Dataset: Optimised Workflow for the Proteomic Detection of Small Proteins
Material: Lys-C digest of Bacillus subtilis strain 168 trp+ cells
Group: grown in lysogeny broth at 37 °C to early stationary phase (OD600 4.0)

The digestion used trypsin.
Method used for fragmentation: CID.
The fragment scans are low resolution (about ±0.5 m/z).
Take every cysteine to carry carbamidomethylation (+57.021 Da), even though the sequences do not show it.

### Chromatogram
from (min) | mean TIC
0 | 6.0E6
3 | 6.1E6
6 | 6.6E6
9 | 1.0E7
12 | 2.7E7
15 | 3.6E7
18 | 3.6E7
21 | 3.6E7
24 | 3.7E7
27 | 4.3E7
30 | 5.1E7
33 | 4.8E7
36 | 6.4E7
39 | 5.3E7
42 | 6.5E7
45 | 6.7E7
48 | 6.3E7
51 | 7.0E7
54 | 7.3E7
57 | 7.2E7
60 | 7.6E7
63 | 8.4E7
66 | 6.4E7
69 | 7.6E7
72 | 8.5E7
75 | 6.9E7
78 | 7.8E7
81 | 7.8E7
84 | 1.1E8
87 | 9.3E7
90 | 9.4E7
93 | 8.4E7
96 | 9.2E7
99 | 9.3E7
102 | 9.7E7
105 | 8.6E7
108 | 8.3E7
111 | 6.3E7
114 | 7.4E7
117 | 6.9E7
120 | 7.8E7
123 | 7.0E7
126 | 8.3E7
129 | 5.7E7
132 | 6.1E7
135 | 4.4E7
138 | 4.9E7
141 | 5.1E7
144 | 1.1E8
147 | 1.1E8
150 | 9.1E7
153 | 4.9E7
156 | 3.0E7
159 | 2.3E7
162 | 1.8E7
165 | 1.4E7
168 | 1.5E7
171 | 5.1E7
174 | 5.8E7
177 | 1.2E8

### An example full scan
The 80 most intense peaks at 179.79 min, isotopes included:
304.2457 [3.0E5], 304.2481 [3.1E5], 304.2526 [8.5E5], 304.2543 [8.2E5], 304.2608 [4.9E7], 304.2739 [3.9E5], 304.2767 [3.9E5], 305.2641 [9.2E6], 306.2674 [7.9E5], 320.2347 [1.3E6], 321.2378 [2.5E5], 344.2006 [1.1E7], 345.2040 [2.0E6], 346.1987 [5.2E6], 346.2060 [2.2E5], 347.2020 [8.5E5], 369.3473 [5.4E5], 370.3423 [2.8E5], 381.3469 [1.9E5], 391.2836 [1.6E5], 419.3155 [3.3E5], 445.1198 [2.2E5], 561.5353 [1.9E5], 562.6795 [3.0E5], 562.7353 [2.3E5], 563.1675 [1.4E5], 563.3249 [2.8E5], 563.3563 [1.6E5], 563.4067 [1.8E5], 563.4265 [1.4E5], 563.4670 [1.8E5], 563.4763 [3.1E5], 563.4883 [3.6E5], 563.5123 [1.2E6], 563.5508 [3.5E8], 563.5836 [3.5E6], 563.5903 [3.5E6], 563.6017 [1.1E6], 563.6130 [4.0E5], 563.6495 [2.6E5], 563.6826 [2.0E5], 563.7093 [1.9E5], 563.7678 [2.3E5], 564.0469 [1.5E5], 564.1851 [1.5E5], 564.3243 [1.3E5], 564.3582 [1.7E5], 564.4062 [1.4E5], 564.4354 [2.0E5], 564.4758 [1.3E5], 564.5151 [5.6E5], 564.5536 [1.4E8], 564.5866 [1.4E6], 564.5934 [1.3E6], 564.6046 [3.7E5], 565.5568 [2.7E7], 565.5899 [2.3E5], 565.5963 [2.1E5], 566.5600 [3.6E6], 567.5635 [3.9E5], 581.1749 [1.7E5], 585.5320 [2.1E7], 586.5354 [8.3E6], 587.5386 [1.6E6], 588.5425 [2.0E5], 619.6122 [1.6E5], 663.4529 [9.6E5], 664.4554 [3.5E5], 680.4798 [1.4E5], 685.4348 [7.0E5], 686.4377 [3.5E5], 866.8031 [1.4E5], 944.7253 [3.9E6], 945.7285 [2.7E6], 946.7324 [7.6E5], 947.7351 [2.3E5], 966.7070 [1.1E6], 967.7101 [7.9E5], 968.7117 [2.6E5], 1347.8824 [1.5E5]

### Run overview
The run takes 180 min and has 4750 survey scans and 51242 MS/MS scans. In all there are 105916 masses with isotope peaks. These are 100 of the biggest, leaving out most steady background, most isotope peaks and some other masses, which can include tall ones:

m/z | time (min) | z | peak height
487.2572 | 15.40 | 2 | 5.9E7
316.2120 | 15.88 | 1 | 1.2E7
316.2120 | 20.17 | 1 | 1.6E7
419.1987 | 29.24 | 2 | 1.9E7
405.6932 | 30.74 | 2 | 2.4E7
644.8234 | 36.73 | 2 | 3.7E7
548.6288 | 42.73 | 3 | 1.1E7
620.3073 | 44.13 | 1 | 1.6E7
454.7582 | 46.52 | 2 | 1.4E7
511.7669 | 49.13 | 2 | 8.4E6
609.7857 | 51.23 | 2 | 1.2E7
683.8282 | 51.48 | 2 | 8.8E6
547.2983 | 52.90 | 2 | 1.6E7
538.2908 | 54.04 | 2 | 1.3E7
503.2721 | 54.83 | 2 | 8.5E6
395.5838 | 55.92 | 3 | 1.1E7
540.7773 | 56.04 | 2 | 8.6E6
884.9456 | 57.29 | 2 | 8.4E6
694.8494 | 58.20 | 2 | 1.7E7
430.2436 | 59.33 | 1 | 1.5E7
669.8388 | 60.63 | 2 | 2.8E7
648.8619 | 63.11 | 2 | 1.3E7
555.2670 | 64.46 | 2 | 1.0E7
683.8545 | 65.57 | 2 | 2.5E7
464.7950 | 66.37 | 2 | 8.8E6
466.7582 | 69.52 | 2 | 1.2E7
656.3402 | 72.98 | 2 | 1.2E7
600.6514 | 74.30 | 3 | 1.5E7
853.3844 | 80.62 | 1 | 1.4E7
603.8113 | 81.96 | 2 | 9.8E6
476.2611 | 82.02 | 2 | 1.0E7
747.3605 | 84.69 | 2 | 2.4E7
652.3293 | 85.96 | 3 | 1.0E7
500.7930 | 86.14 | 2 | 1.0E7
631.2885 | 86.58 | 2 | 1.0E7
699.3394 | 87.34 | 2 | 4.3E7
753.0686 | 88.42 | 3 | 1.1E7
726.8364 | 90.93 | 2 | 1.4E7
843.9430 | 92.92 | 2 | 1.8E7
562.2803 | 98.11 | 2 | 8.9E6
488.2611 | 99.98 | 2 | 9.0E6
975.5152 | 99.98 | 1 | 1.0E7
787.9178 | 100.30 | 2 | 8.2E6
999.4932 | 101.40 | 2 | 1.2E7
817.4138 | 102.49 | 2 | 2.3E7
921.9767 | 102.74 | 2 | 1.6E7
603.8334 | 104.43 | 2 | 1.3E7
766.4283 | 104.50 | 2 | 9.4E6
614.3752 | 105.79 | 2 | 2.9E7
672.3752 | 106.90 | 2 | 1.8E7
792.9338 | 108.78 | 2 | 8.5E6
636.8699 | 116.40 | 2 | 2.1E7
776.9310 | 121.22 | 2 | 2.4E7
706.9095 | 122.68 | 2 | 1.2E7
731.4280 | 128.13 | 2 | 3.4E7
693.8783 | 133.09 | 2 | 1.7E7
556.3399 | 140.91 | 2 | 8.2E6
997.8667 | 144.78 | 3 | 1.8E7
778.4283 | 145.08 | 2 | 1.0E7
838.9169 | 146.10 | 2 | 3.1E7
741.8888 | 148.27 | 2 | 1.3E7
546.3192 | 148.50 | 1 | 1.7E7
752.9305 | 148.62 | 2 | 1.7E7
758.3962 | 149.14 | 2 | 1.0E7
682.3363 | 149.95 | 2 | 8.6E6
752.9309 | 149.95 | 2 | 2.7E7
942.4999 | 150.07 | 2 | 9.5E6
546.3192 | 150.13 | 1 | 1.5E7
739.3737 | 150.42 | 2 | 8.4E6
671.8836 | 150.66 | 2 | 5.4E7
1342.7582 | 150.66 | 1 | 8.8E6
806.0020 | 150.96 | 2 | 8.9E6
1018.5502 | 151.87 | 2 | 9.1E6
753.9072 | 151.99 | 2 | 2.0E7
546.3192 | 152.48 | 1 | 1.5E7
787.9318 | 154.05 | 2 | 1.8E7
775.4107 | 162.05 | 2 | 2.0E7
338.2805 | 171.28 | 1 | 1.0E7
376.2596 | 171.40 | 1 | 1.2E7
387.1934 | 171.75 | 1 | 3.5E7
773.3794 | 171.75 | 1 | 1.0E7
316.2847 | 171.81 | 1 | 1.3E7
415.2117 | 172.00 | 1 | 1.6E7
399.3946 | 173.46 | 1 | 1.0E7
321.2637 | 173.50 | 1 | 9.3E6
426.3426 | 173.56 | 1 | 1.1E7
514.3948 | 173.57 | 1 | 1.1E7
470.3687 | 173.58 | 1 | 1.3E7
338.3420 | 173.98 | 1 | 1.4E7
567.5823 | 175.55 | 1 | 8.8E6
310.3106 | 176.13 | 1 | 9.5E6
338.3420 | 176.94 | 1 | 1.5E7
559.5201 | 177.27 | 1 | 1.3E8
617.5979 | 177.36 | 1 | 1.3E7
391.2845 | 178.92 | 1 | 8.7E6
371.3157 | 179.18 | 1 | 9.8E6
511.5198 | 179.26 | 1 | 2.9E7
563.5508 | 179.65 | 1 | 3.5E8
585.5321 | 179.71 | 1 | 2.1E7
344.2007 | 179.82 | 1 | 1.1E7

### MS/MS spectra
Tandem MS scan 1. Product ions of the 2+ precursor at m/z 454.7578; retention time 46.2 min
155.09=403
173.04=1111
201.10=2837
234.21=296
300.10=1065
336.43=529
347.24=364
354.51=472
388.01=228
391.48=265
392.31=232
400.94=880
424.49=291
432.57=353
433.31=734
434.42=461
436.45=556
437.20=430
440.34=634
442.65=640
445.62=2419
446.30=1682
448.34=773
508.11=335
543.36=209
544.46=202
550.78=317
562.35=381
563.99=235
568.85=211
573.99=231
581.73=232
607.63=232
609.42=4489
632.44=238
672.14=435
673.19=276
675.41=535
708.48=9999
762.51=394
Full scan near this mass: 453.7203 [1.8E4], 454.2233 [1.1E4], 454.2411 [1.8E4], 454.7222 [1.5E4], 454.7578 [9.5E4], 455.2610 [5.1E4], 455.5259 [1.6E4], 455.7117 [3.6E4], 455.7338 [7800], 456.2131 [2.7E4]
Matches:
- AEVYVLSK - 0.99
Matched peaks:
173.04 → a2
201.10 → b2
234.21 → y2
300.10 → b3
347.24 → y3
445.62 → precursor-H2O^2+
446.30 → y4
562.35 → b5
609.42 → y5
675.41 → b6
708.48 → y6
762.51 → b7

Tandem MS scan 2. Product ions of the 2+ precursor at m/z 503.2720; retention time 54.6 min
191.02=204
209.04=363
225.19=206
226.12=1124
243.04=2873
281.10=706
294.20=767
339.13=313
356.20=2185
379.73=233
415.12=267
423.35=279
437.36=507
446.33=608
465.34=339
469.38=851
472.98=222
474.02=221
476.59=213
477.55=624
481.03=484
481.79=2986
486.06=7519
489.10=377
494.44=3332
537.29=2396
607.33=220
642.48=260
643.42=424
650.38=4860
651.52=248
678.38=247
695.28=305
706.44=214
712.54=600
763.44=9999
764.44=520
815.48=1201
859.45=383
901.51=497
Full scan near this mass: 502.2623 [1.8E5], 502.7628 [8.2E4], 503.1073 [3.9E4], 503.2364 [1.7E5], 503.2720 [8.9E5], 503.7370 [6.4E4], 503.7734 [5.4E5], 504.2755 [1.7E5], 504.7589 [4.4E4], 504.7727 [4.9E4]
Matches:
- NQLINEFK - 0.99
Matched peaks:
225.19 → b2-H2O
226.12 → b2-NH3
243.04 → b2
294.20 → y2
339.13 → b3-NH3
356.20 → b3
423.35 → y3
446.33 → y7^2+
469.38 → b4
494.44 → precursor-H2O^2+
537.29 → y4
650.38 → y5
651.52 → y5 13C
695.28 → b6-NH3
763.44 → y6
764.44 → y6 13C
859.45 → b7

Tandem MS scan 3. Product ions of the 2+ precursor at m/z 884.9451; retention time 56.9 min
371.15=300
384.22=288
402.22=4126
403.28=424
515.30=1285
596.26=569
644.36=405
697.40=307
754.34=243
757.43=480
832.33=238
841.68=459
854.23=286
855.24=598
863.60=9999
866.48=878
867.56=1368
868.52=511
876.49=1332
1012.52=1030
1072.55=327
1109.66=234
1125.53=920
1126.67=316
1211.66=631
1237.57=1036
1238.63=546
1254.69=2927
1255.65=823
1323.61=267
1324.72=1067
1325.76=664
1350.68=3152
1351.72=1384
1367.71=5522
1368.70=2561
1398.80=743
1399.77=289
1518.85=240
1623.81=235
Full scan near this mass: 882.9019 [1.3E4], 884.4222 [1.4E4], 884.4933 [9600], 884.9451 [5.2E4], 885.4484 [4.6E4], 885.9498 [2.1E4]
Matches:
- [+43.0058]-GRNPQTGEEIEIPASK - 0.80
- something else - 0.20
Matched peaks:
371.15 → b3
384.22 → y4-H2O
402.22 → y4
403.28 → y4 13C
515.30 → y5
596.26 → b5
644.36 → y6
697.40 → b6
754.34 → b7
757.43 → y7
866.48 → b8-NH3
1012.52 → b9
1072.55 → y10
1125.53 → b10
1126.67 → b10 13C
1237.57 → b11-NH3
1238.63 → b11-NH3 13C
1254.69 → b11
1255.65 → b11 13C
1350.68 → b12-NH3
1351.72 → b12-NH3 13C
1367.71 → b12
1368.70 → b12 13C
1398.80 → y13
1399.77 → y13 13C
1518.85 → b14-NH3

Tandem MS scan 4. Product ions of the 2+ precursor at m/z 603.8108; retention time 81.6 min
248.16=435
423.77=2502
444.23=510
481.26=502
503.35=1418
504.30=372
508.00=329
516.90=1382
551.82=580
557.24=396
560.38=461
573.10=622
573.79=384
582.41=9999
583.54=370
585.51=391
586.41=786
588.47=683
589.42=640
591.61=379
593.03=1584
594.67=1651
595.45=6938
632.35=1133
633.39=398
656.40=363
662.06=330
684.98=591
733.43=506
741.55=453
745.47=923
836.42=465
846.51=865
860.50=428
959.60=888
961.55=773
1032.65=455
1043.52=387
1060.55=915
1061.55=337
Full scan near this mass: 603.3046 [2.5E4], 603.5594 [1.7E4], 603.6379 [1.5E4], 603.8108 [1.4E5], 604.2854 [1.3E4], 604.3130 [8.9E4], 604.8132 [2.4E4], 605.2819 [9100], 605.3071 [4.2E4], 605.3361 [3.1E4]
Matches:
- [+43.0058]-MADTLERVTK - 0.90
Matched peaks:
248.16 → y2
423.77 → y7^2+
444.23 → b4-H2O
481.26 → y8^2+
503.35 → y4
504.30 → y4 13C
516.90 → y9^2+
557.24 → b5-H2O
594.67 → precursor-H2O^2+
632.35 → y5
633.39 → y5 13C
745.47 → y6
846.51 → y7
860.50 → b7
959.60 → b8
961.55 → y8
1032.65 → y9
1043.52 → b9-NH3
1060.55 → b9
1061.55 → b9 13C

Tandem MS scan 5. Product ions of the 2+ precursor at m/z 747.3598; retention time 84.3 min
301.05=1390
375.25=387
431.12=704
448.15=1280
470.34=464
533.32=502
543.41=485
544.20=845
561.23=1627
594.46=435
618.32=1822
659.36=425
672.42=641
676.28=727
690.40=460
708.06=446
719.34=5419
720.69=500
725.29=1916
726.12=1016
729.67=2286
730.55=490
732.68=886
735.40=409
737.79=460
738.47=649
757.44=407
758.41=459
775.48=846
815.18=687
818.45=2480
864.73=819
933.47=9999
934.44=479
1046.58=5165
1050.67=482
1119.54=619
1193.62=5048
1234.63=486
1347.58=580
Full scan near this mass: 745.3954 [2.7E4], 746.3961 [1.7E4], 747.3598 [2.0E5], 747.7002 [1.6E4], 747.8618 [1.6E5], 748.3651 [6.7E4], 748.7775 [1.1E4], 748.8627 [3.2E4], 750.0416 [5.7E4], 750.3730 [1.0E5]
Matches:
- NGEFIDVTNEDLK - 0.99
Matched peaks:
301.05 → b3
375.25 → y3
431.12 → b4-NH3
448.15 → b4
533.32 → a5
543.41 → b5-H2O
544.20 → b5-NH3
561.23 → b5
618.32 → y5
659.36 → b6-NH3
676.28 → b6
690.40 → y12^2+
719.34 → y6
738.47 → precursor-H2O^2+
757.44 → b7-H2O
758.41 → b7-NH3
775.48 → b7
818.45 → y7
933.47 → y8
934.44 → y8 13C
1046.58 → y9
1119.54 → b10
1193.62 → y10
1234.63 → b11
1347.58 → b12

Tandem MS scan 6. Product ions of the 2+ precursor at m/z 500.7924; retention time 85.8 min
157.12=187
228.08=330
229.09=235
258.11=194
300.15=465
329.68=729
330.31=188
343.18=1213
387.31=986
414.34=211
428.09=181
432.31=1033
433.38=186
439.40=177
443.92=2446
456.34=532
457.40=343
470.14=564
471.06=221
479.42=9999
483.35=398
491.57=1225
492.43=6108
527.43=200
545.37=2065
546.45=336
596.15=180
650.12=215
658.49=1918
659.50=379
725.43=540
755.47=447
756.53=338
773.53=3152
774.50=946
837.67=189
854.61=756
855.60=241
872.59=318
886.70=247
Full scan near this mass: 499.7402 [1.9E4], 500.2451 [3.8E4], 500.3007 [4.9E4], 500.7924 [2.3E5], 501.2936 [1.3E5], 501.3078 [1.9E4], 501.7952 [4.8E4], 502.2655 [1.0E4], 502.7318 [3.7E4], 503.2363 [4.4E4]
Matches:
- [+43.0058]-AIDLLREK - 0.85
- something else - 0.15
Matched peaks:
228.08 → b2
329.68 → y5^2+
343.18 → b3
387.31 → y6^2+
414.34 → y3-H2O
432.31 → y3
433.38 → y3 13C
443.92 → y7^2+
456.34 → b4
491.57 → precursor-H2O^2+
527.43 → y4-H2O
545.37 → y4
546.45 → y4 13C
658.49 → y5
659.50 → y5 13C
725.43 → b6
755.47 → y6-H2O
773.53 → y6
774.50 → y6 13C
854.61 → b7
855.60 → b7 13C
886.70 → y7

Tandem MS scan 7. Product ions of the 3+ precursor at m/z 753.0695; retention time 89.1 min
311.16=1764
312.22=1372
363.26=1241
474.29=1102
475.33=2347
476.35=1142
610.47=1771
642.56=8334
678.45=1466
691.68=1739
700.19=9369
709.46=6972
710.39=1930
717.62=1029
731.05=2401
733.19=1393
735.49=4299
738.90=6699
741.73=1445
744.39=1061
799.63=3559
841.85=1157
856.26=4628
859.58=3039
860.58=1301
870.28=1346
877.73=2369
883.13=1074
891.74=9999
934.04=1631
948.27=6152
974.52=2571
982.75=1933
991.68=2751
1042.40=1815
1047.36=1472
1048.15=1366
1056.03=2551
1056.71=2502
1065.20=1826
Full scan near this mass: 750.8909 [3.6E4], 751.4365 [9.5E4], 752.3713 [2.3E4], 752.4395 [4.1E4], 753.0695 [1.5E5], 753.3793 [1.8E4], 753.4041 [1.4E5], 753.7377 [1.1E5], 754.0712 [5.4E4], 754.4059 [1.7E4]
Matches:
- [+43.0058]-LSSGLRINRAGDDAAGLAISEK - 0.80
- something else - 0.20
Matched peaks:
363.26 → y3
642.56 → b12^2+
678.45 → y14-H2O^2+
700.19 → b13^2+
717.62 → y7
735.49 → b14^2+
744.39 → y15^2+
799.63 → b16^2+
856.26 → b17^2+
859.58 → y9
860.58 → y9 13C
891.74 → b18^2+
948.27 → b19^2+
974.52 → y10
982.75 → b20-H2O^2+
991.68 → b20^2+
1056.03 → b21^2+

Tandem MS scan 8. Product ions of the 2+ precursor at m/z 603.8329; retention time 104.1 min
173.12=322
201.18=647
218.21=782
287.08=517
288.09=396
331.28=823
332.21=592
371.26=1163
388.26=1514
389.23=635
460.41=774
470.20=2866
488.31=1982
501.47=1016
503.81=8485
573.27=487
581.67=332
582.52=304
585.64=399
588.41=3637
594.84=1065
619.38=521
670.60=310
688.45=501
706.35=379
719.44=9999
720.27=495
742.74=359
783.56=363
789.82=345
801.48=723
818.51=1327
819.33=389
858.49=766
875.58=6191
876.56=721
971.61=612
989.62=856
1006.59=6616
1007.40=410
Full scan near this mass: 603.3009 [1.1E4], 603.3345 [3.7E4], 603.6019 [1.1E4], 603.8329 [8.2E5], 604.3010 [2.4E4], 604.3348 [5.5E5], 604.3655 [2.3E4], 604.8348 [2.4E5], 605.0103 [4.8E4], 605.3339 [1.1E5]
Matches:
- SIMGVMSLGIAK - 0.99
Matched peaks:
173.12 → a2
218.21 → y2
331.28 → y3
332.21 → b3
371.26 → b4-H2O or y4-NH3
388.26 → y4
389.23 → b4
460.41 → a5
470.20 → b5-H2O
488.31 → b5
501.47 → y5
503.81 → y10^2+
588.41 → y6
594.84 → precursor-H2O^2+
619.38 → b6
688.45 → b7-H2O
706.35 → b7
719.44 → y7
720.27 → y7 13C
818.51 → y8
875.58 → y9
971.61 → b10-H2O
989.62 → b10
1006.59 → y10
1007.40 → y10 13C

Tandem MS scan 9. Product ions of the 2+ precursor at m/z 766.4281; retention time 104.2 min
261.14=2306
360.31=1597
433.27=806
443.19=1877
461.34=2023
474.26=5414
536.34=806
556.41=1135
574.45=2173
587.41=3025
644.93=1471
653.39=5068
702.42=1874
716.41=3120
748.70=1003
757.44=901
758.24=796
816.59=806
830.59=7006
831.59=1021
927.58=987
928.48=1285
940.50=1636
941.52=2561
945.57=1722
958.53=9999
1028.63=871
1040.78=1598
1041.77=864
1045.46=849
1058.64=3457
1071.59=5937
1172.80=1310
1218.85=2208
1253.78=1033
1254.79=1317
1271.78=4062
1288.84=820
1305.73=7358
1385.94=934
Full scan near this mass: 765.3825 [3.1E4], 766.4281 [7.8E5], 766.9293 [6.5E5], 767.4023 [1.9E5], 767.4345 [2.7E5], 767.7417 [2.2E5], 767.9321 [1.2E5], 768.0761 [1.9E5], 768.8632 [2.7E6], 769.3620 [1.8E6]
Matches:
- LISFLQNELNVNK - 0.99
Matched peaks:
261.14 → y2
360.31 → y3
433.27 → a4
443.19 → b4-H2O
461.34 → b4
474.26 → y4
536.34 → y9^2+
556.41 → b5-H2O
574.45 → b5
587.41 → y5
653.39 → y11^2+
702.42 → b6
716.41 → y6
757.44 → precursor-H2O^2+
816.59 → b7
830.59 → y7
831.59 → y7 13C
927.58 → b8-H2O
928.48 → b8-NH3
940.50 → y8-H2O
941.52 → y8-NH3
945.57 → b8
958.53 → y8
1058.64 → b9
1071.59 → y9
1172.80 → b10
1218.85 → y10
1253.78 → b11-H2O
1254.79 → b11-NH3
1271.78 → b11
1305.73 → y11
1385.94 → b12

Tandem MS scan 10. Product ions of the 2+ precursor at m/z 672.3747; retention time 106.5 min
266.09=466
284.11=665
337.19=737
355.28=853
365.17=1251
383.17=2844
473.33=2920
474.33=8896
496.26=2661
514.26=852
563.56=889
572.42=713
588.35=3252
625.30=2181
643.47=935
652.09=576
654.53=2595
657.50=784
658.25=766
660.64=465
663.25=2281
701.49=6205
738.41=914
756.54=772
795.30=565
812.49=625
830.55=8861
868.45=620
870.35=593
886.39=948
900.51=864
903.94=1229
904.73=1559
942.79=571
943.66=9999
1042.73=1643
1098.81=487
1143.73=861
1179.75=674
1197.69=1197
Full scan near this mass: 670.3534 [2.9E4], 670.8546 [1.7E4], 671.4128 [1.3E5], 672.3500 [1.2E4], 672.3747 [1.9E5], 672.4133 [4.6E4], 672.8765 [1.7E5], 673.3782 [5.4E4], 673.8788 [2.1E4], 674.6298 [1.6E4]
Matches:
- EATVLELNDLVK - 0.99
Matched peaks:
284.11 → b3-H2O
383.17 → b4-H2O
474.33 → y4
496.26 → b5-H2O
514.26 → b5
563.56 → y10-H2O^2+
572.42 → y10^2+
588.35 → y5
625.30 → b6-H2O
643.47 → b6
663.25 → precursor-H2O^2+
701.49 → y6
738.41 → b7-H2O
756.54 → b7
812.49 → y7-H2O
830.55 → y7
943.66 → y8
1042.73 → y9
1098.81 → b10
1143.73 → y10
1179.75 → b11-H2O
1197.69 → b11

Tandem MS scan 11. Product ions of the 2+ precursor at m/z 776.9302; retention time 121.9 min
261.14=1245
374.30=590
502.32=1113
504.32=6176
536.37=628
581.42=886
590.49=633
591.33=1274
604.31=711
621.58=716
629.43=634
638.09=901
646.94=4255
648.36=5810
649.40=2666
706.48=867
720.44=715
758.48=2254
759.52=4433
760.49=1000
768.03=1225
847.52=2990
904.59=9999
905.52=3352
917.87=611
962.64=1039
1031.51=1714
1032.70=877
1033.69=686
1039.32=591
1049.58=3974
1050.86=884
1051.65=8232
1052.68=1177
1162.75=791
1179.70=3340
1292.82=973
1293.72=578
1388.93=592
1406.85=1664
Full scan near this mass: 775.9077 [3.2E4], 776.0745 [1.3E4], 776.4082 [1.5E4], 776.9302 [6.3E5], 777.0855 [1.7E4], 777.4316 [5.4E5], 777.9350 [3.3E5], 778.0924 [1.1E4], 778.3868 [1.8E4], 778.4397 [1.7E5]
Matches: not identified

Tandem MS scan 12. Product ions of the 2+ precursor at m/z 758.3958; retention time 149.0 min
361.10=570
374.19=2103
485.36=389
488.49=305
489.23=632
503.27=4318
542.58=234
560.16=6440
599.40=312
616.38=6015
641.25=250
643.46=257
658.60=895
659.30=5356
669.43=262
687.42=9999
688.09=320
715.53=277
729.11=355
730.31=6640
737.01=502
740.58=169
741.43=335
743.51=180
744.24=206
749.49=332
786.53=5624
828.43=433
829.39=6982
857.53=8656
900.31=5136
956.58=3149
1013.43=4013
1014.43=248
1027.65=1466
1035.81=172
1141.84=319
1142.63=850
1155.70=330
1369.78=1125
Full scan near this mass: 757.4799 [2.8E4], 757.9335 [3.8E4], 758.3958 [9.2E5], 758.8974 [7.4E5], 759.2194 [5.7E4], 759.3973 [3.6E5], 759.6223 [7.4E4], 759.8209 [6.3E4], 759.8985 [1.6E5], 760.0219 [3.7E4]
Matches:
- GMEQAVNVAIENLK - 0.99
Matched peaks:
374.19 → y3
485.36 → y4-H2O
489.23 → a5
503.27 → y4
616.38 → y5 or b6
669.43 → y6-H2O
687.42 → y6
730.31 → b7
749.49 → precursor-H2O^2+
786.53 → y7
829.39 → b8
900.31 → b9 or y8
1013.43 → b10
1014.43 → b10 13C
1142.63 → b11
1369.78 → b13

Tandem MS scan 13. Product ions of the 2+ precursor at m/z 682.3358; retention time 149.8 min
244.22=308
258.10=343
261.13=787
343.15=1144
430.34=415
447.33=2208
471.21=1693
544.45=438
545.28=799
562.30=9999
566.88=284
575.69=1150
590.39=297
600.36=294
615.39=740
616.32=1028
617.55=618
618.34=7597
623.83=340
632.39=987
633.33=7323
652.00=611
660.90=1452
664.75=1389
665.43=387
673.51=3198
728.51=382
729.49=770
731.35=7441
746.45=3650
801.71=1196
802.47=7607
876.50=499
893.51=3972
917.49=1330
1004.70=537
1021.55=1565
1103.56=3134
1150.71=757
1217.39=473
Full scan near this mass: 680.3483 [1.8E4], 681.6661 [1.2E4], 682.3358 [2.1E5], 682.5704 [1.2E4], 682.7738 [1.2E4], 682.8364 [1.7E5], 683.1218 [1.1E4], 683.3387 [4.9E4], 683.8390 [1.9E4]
Matches:
- [+43.0058]-GIEQFLADWNK - 0.90
Matched peaks:
244.22 → y2-NH3
261.13 → y2
343.15 → b3
430.34 → y3-NH3
447.33 → y3
471.21 → b4
545.28 → y4-NH3
562.30 → y4
566.88 → y9-H2O^2+
575.69 → y9^2+
590.39 → a5
600.36 → b5-H2O
615.39 → y5-H2O
616.32 → y5-NH3
618.34 → b5
632.39 → y10^2+
633.33 → y5
673.51 → precursor-H2O^2+
728.51 → y6-H2O
729.49 → y6-NH3
731.35 → b6
746.45 → y6
802.47 → b7
876.50 → y7-NH3
893.51 → y7
917.49 → b8
1021.55 → y8
1103.56 → b9
1150.71 → y9

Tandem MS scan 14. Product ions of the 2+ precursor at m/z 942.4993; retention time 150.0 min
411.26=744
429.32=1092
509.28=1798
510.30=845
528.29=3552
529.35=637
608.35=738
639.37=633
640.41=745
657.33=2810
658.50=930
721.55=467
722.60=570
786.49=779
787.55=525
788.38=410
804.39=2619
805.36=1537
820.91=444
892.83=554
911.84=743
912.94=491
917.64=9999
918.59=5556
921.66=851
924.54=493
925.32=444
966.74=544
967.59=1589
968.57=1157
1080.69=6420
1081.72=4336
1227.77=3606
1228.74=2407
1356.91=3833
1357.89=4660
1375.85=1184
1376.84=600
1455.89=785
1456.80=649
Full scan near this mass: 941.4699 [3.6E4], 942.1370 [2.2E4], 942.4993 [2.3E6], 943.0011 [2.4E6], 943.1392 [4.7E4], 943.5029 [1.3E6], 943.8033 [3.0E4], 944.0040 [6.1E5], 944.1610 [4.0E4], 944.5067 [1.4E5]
Matches:
- [+43.0058]-GTLNVEFYPVLVGSAFK - 0.70
- something else - 0.30
Matched peaks:
411.26 → b4-H2O
429.32 → b4
509.28 → y5
528.29 → b5
529.35 → b5 13C
608.35 → y6
639.37 → b6-H2O
640.41 → b6-NH3
657.33 → b6
658.50 → b6 13C
721.55 → y7
786.49 → b7-H2O
804.39 → b7
805.36 → b7 13C
892.83 → y16^2+
917.64 → y9
918.59 → y9 13C
967.59 → b8
968.57 → b8 13C
1080.69 → y10
1081.72 → y10 13C
1227.77 → y11
1228.74 → y11 13C
1356.91 → y12
1357.89 → b12-H2O
1375.85 → b12
1376.84 → b12 13C
1455.89 → y13
1456.80 → y13 13C

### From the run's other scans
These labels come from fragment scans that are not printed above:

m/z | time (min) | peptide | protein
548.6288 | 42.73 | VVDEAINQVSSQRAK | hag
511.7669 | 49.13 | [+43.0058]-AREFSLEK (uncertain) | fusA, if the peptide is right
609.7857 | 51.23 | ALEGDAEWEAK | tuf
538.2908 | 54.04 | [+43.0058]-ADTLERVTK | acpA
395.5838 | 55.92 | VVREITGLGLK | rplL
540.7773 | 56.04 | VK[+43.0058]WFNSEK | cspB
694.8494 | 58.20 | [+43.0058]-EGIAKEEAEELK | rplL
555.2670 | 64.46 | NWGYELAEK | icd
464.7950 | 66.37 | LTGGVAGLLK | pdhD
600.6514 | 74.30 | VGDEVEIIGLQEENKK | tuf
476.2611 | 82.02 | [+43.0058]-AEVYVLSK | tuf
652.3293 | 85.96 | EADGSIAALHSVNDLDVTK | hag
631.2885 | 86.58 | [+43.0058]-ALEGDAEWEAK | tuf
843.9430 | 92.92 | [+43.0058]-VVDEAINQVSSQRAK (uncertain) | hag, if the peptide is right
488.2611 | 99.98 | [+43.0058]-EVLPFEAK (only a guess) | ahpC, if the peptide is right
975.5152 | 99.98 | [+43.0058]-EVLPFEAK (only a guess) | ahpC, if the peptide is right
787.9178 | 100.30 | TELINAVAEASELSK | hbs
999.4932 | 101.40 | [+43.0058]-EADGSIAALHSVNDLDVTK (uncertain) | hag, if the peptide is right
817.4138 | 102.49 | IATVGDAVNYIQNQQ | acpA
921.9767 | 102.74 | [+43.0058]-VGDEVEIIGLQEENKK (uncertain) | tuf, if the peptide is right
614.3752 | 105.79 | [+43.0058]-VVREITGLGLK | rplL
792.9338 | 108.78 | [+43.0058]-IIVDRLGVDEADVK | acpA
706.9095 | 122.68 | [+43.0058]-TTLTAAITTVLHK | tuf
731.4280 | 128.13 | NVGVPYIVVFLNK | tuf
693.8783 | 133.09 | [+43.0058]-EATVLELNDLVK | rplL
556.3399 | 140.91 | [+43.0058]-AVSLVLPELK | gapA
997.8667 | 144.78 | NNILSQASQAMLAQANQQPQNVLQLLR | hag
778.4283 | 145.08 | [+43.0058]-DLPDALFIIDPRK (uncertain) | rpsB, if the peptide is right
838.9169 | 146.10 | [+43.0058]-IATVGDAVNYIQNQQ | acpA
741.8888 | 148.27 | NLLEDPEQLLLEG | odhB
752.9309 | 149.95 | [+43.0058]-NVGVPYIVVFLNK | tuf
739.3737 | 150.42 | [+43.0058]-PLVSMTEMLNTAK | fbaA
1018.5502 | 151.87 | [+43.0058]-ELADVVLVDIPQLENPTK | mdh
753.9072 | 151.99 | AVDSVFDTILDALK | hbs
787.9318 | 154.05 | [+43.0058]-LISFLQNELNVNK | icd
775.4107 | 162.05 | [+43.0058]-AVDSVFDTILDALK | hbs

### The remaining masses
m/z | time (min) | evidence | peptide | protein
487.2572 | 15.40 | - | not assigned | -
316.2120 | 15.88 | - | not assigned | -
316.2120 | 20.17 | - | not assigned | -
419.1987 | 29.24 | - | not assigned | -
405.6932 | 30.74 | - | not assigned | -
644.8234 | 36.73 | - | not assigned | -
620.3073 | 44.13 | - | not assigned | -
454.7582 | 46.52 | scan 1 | AEVYVLSK | tuf
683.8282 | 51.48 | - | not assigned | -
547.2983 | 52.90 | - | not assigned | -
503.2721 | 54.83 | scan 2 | NQLINEFK | rpsO
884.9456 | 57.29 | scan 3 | [+43.0058]-GRNPQTGEEIEIPASK (uncertain) | hbs, if the peptide is right
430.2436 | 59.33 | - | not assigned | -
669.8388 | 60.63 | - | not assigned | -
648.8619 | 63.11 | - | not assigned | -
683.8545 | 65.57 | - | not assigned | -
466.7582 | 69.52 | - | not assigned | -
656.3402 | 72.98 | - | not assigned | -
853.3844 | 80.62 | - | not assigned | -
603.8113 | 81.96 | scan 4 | [+43.0058]-MADTLERVTK | acpA
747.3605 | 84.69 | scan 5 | NGEFIDVTNEDLK | ahpC
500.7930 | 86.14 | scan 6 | [+43.0058]-AIDLLREK | tsf
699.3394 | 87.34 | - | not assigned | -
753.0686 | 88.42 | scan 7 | [+43.0058]-LSSGLRINRAGDDAAGLAISEK (uncertain) | hag, if the peptide is right
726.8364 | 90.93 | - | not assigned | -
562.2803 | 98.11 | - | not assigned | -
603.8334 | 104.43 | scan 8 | SIMGVMSLGIAK | ptsH
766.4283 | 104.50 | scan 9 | LISFLQNELNVNK | icd
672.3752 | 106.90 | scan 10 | EATVLELNDLVK | rplL
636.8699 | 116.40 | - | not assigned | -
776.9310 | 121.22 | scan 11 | not assigned | -
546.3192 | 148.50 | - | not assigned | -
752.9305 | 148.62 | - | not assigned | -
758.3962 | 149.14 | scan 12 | GMEQAVNVAIENLK | a variant or close relative of groEL
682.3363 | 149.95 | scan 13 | [+43.0058]-GIEQFLADWNK | tal
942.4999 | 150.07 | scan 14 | [+43.0058]-GTLNVEFYPVLVGSAFK (uncertain) | fusA, if the peptide is right
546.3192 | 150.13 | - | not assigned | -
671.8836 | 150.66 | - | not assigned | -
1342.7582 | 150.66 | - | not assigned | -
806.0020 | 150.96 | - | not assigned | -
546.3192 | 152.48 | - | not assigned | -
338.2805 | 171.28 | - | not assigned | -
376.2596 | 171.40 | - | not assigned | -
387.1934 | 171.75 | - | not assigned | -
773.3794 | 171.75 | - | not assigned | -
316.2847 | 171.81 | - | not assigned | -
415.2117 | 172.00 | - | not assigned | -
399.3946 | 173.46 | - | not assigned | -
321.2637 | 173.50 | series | likely a PEG-type polymer or detergent, in a series 44.026 Da apart in neutral mass | -
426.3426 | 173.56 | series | likely a PEG-type polymer or detergent, in a series 44.026 Da apart in neutral mass | -
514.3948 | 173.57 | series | likely a PEG-type polymer or detergent, in a series 44.026 Da apart in neutral mass | -
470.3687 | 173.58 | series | likely a PEG-type polymer or detergent, in a series 44.026 Da apart in neutral mass | -
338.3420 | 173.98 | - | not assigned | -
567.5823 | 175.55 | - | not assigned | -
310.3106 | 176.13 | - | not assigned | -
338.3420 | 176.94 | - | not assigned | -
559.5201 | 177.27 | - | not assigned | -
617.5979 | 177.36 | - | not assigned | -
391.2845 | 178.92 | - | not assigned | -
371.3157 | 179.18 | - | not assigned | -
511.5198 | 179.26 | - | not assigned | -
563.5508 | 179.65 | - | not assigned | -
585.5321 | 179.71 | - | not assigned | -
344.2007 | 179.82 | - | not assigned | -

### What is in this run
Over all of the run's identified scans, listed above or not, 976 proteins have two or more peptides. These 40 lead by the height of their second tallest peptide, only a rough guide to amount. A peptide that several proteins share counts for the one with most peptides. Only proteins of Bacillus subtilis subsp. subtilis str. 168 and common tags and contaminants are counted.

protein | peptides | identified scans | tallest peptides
Flagellin (hag, P02968) | 24 | 156 | 1.8E7 1.8E7 1.2E7
Large ribosomal subunit protein bL12 (rplL, P02394) | 13 | 43 | 2.9E7 1.8E7 1.7E7
Elongation factor Tu (tuf, P33166) | 20 | 129 | 3.4E7 1.6E7 1.4E7
Acyl carrier protein (acpA, P80643) | 5 | 29 | 3.1E7 1.3E7 9.8E6
Isocitrate dehydrogenase [NADP] (icd, P39126) | 32 | 87 | 1.8E7 1.0E7 7.9E6
Alkyl hydroperoxide reductase C (ahpC, P80239) | 16 | 59 | 2.4E7 9.0E6 7.4E6
Cold shock protein CspB (cspB, P32081) | 7 | 73 | 1.4E7 8.6E6 1.2E6
Elongation factor G (fusA, P80868) | 29 | 85 | 9.5E6 8.4E6 6.4E6
DNA-binding protein HU 1 (hbs, P08821) | 16 | 53 | 2.0E7 8.4E6 8.2E6
Probable fructose-bisphosphate aldolase (fbaA, P13243) | 25 | 85 | 8.4E6 8.0E6 5.9E6
Malate dehydrogenase (mdh, P49814) | 13 | 85 | 9.1E6 7.7E6 5.0E6
Transaldolase (tal, P19669) | 12 | 27 | 8.6E6 7.3E6 3.5E6
Superoxide dismutase [Mn] (sodA, P54375) | 10 | 31 | 7.6E6 7.0E6 2.2E6
Trigger factor (tig, P80698) | 38 | 107 | 6.9E6 6.6E6 4.9E6
Small ribosomal subunit protein uS2 (rpsB, P21464) | 28 | 45 | 1.0E7 6.4E6 3.8E6
(R,R)-butanediol dehydrogenase (bdhA, O34788) | 18 | 51 | 6.7E6 6.3E6 5.0E6
Glyceraldehyde-3-phosphate dehydrogenase 1 (gapA, P09124) | 29 | 85 | 8.2E6 6.2E6 3.9E6
Thioredoxin (trxA, P14949) | 11 | 27 | 7.7E6 6.1E6 4.8E6
Chaperonin GroEL (groEL, P28598) | 31 | 78 | 1.0E7 6.0E6 6.0E6
Glyceraldehyde-3-phosphate dehydrogenase 2 (gapB, O34425) | 19 | 50 | 6.3E6 5.3E6 4.6E6
Phosphoglycerate kinase (pgk, P40924) | 36 | 101 | 6.4E6 4.5E6 4.4E6
Small ribosomal subunit protein uS3 (rpsC, P21465) | 12 | 30 | 5.8E6 4.5E6 3.7E6
Triosephosphate isomerase (tpiA, P27876) | 19 | 70 | 4.5E6 4.2E6 2.8E6
Phosphoenolpyruvate carboxykinase (ATP) (pckA, P54418) | 29 | 83 | 4.4E6 4.0E6 3.7E6
Large ribosomal subunit protein uL1 (rplA, Q06797) | 24 | 56 | 4.7E6 4.0E6 3.8E6
Enolase (eno, P37869) | 21 | 74 | 7.0E6 3.9E6 3.6E6
Pyruvate dehydrogenase E1 component subunit beta (pdhB, P21882) | 13 | 44 | 5.3E6 3.9E6 3.4E6
Immunity protein WapI (wapI, Q07836) | 12 | 31 | 8.0E6 3.9E6 2.3E6
Elongation factor Ts (tsf, P80700) | 23 | 84 | 1.0E7 3.8E6 3.0E6
Dihydrolipoyllysine-residue acetyltransferase component of pyruvate dehydrogenase complex (pdhC, P21883) | 26 | 68 | 4.7E6 3.6E6 3.1E6
Dihydrolipoyllysine-residue succinyltransferase component of 2-oxoglutarate dehydrogenase complex (odhB, P16263) | 25 | 61 | 1.3E7 3.4E6 2.0E6
Phosphate acetyltransferase (pta, P39646) | 23 | 50 | 6.9E6 3.3E6 3.0E6
Large ribosomal subunit protein bL21 (rplU, P26908) | 7 | 15 | 3.5E6 3.3E6 4.8E5
Putative nitrogen fixation protein YutI (yutI, O32119) | 6 | 15 | 3.8E6 3.3E6 1.8E6
Dihydrolipoyl dehydrogenase (pdhD, P21880) | 28 | 74 | 8.8E6 3.2E6 3.1E6
Co-chaperonin GroES (groES, P28599) | 8 | 22 | 8.0E6 3.2E6 1.7E6
Succinate--CoA ligase [ADP-forming] subunit beta (sucC, P80886) | 31 | 77 | 3.2E6 3.1E6 3.1E6
Pyruvate dehydrogenase E1 component subunit alpha (pdhA, P21881) | 18 | 42 | 4.2E6 3.1E6 1.9E6
Acetoin:2,6-dichlorophenolindophenol oxidoreductase subunit beta (acoB, O34591) | 16 | 50 | 3.5E6 2.9E6 1.9E6
Large ribosomal subunit protein uL10 (rplJ, P42923) | 18 | 41 | 3.1E6 2.9E6 2.0E6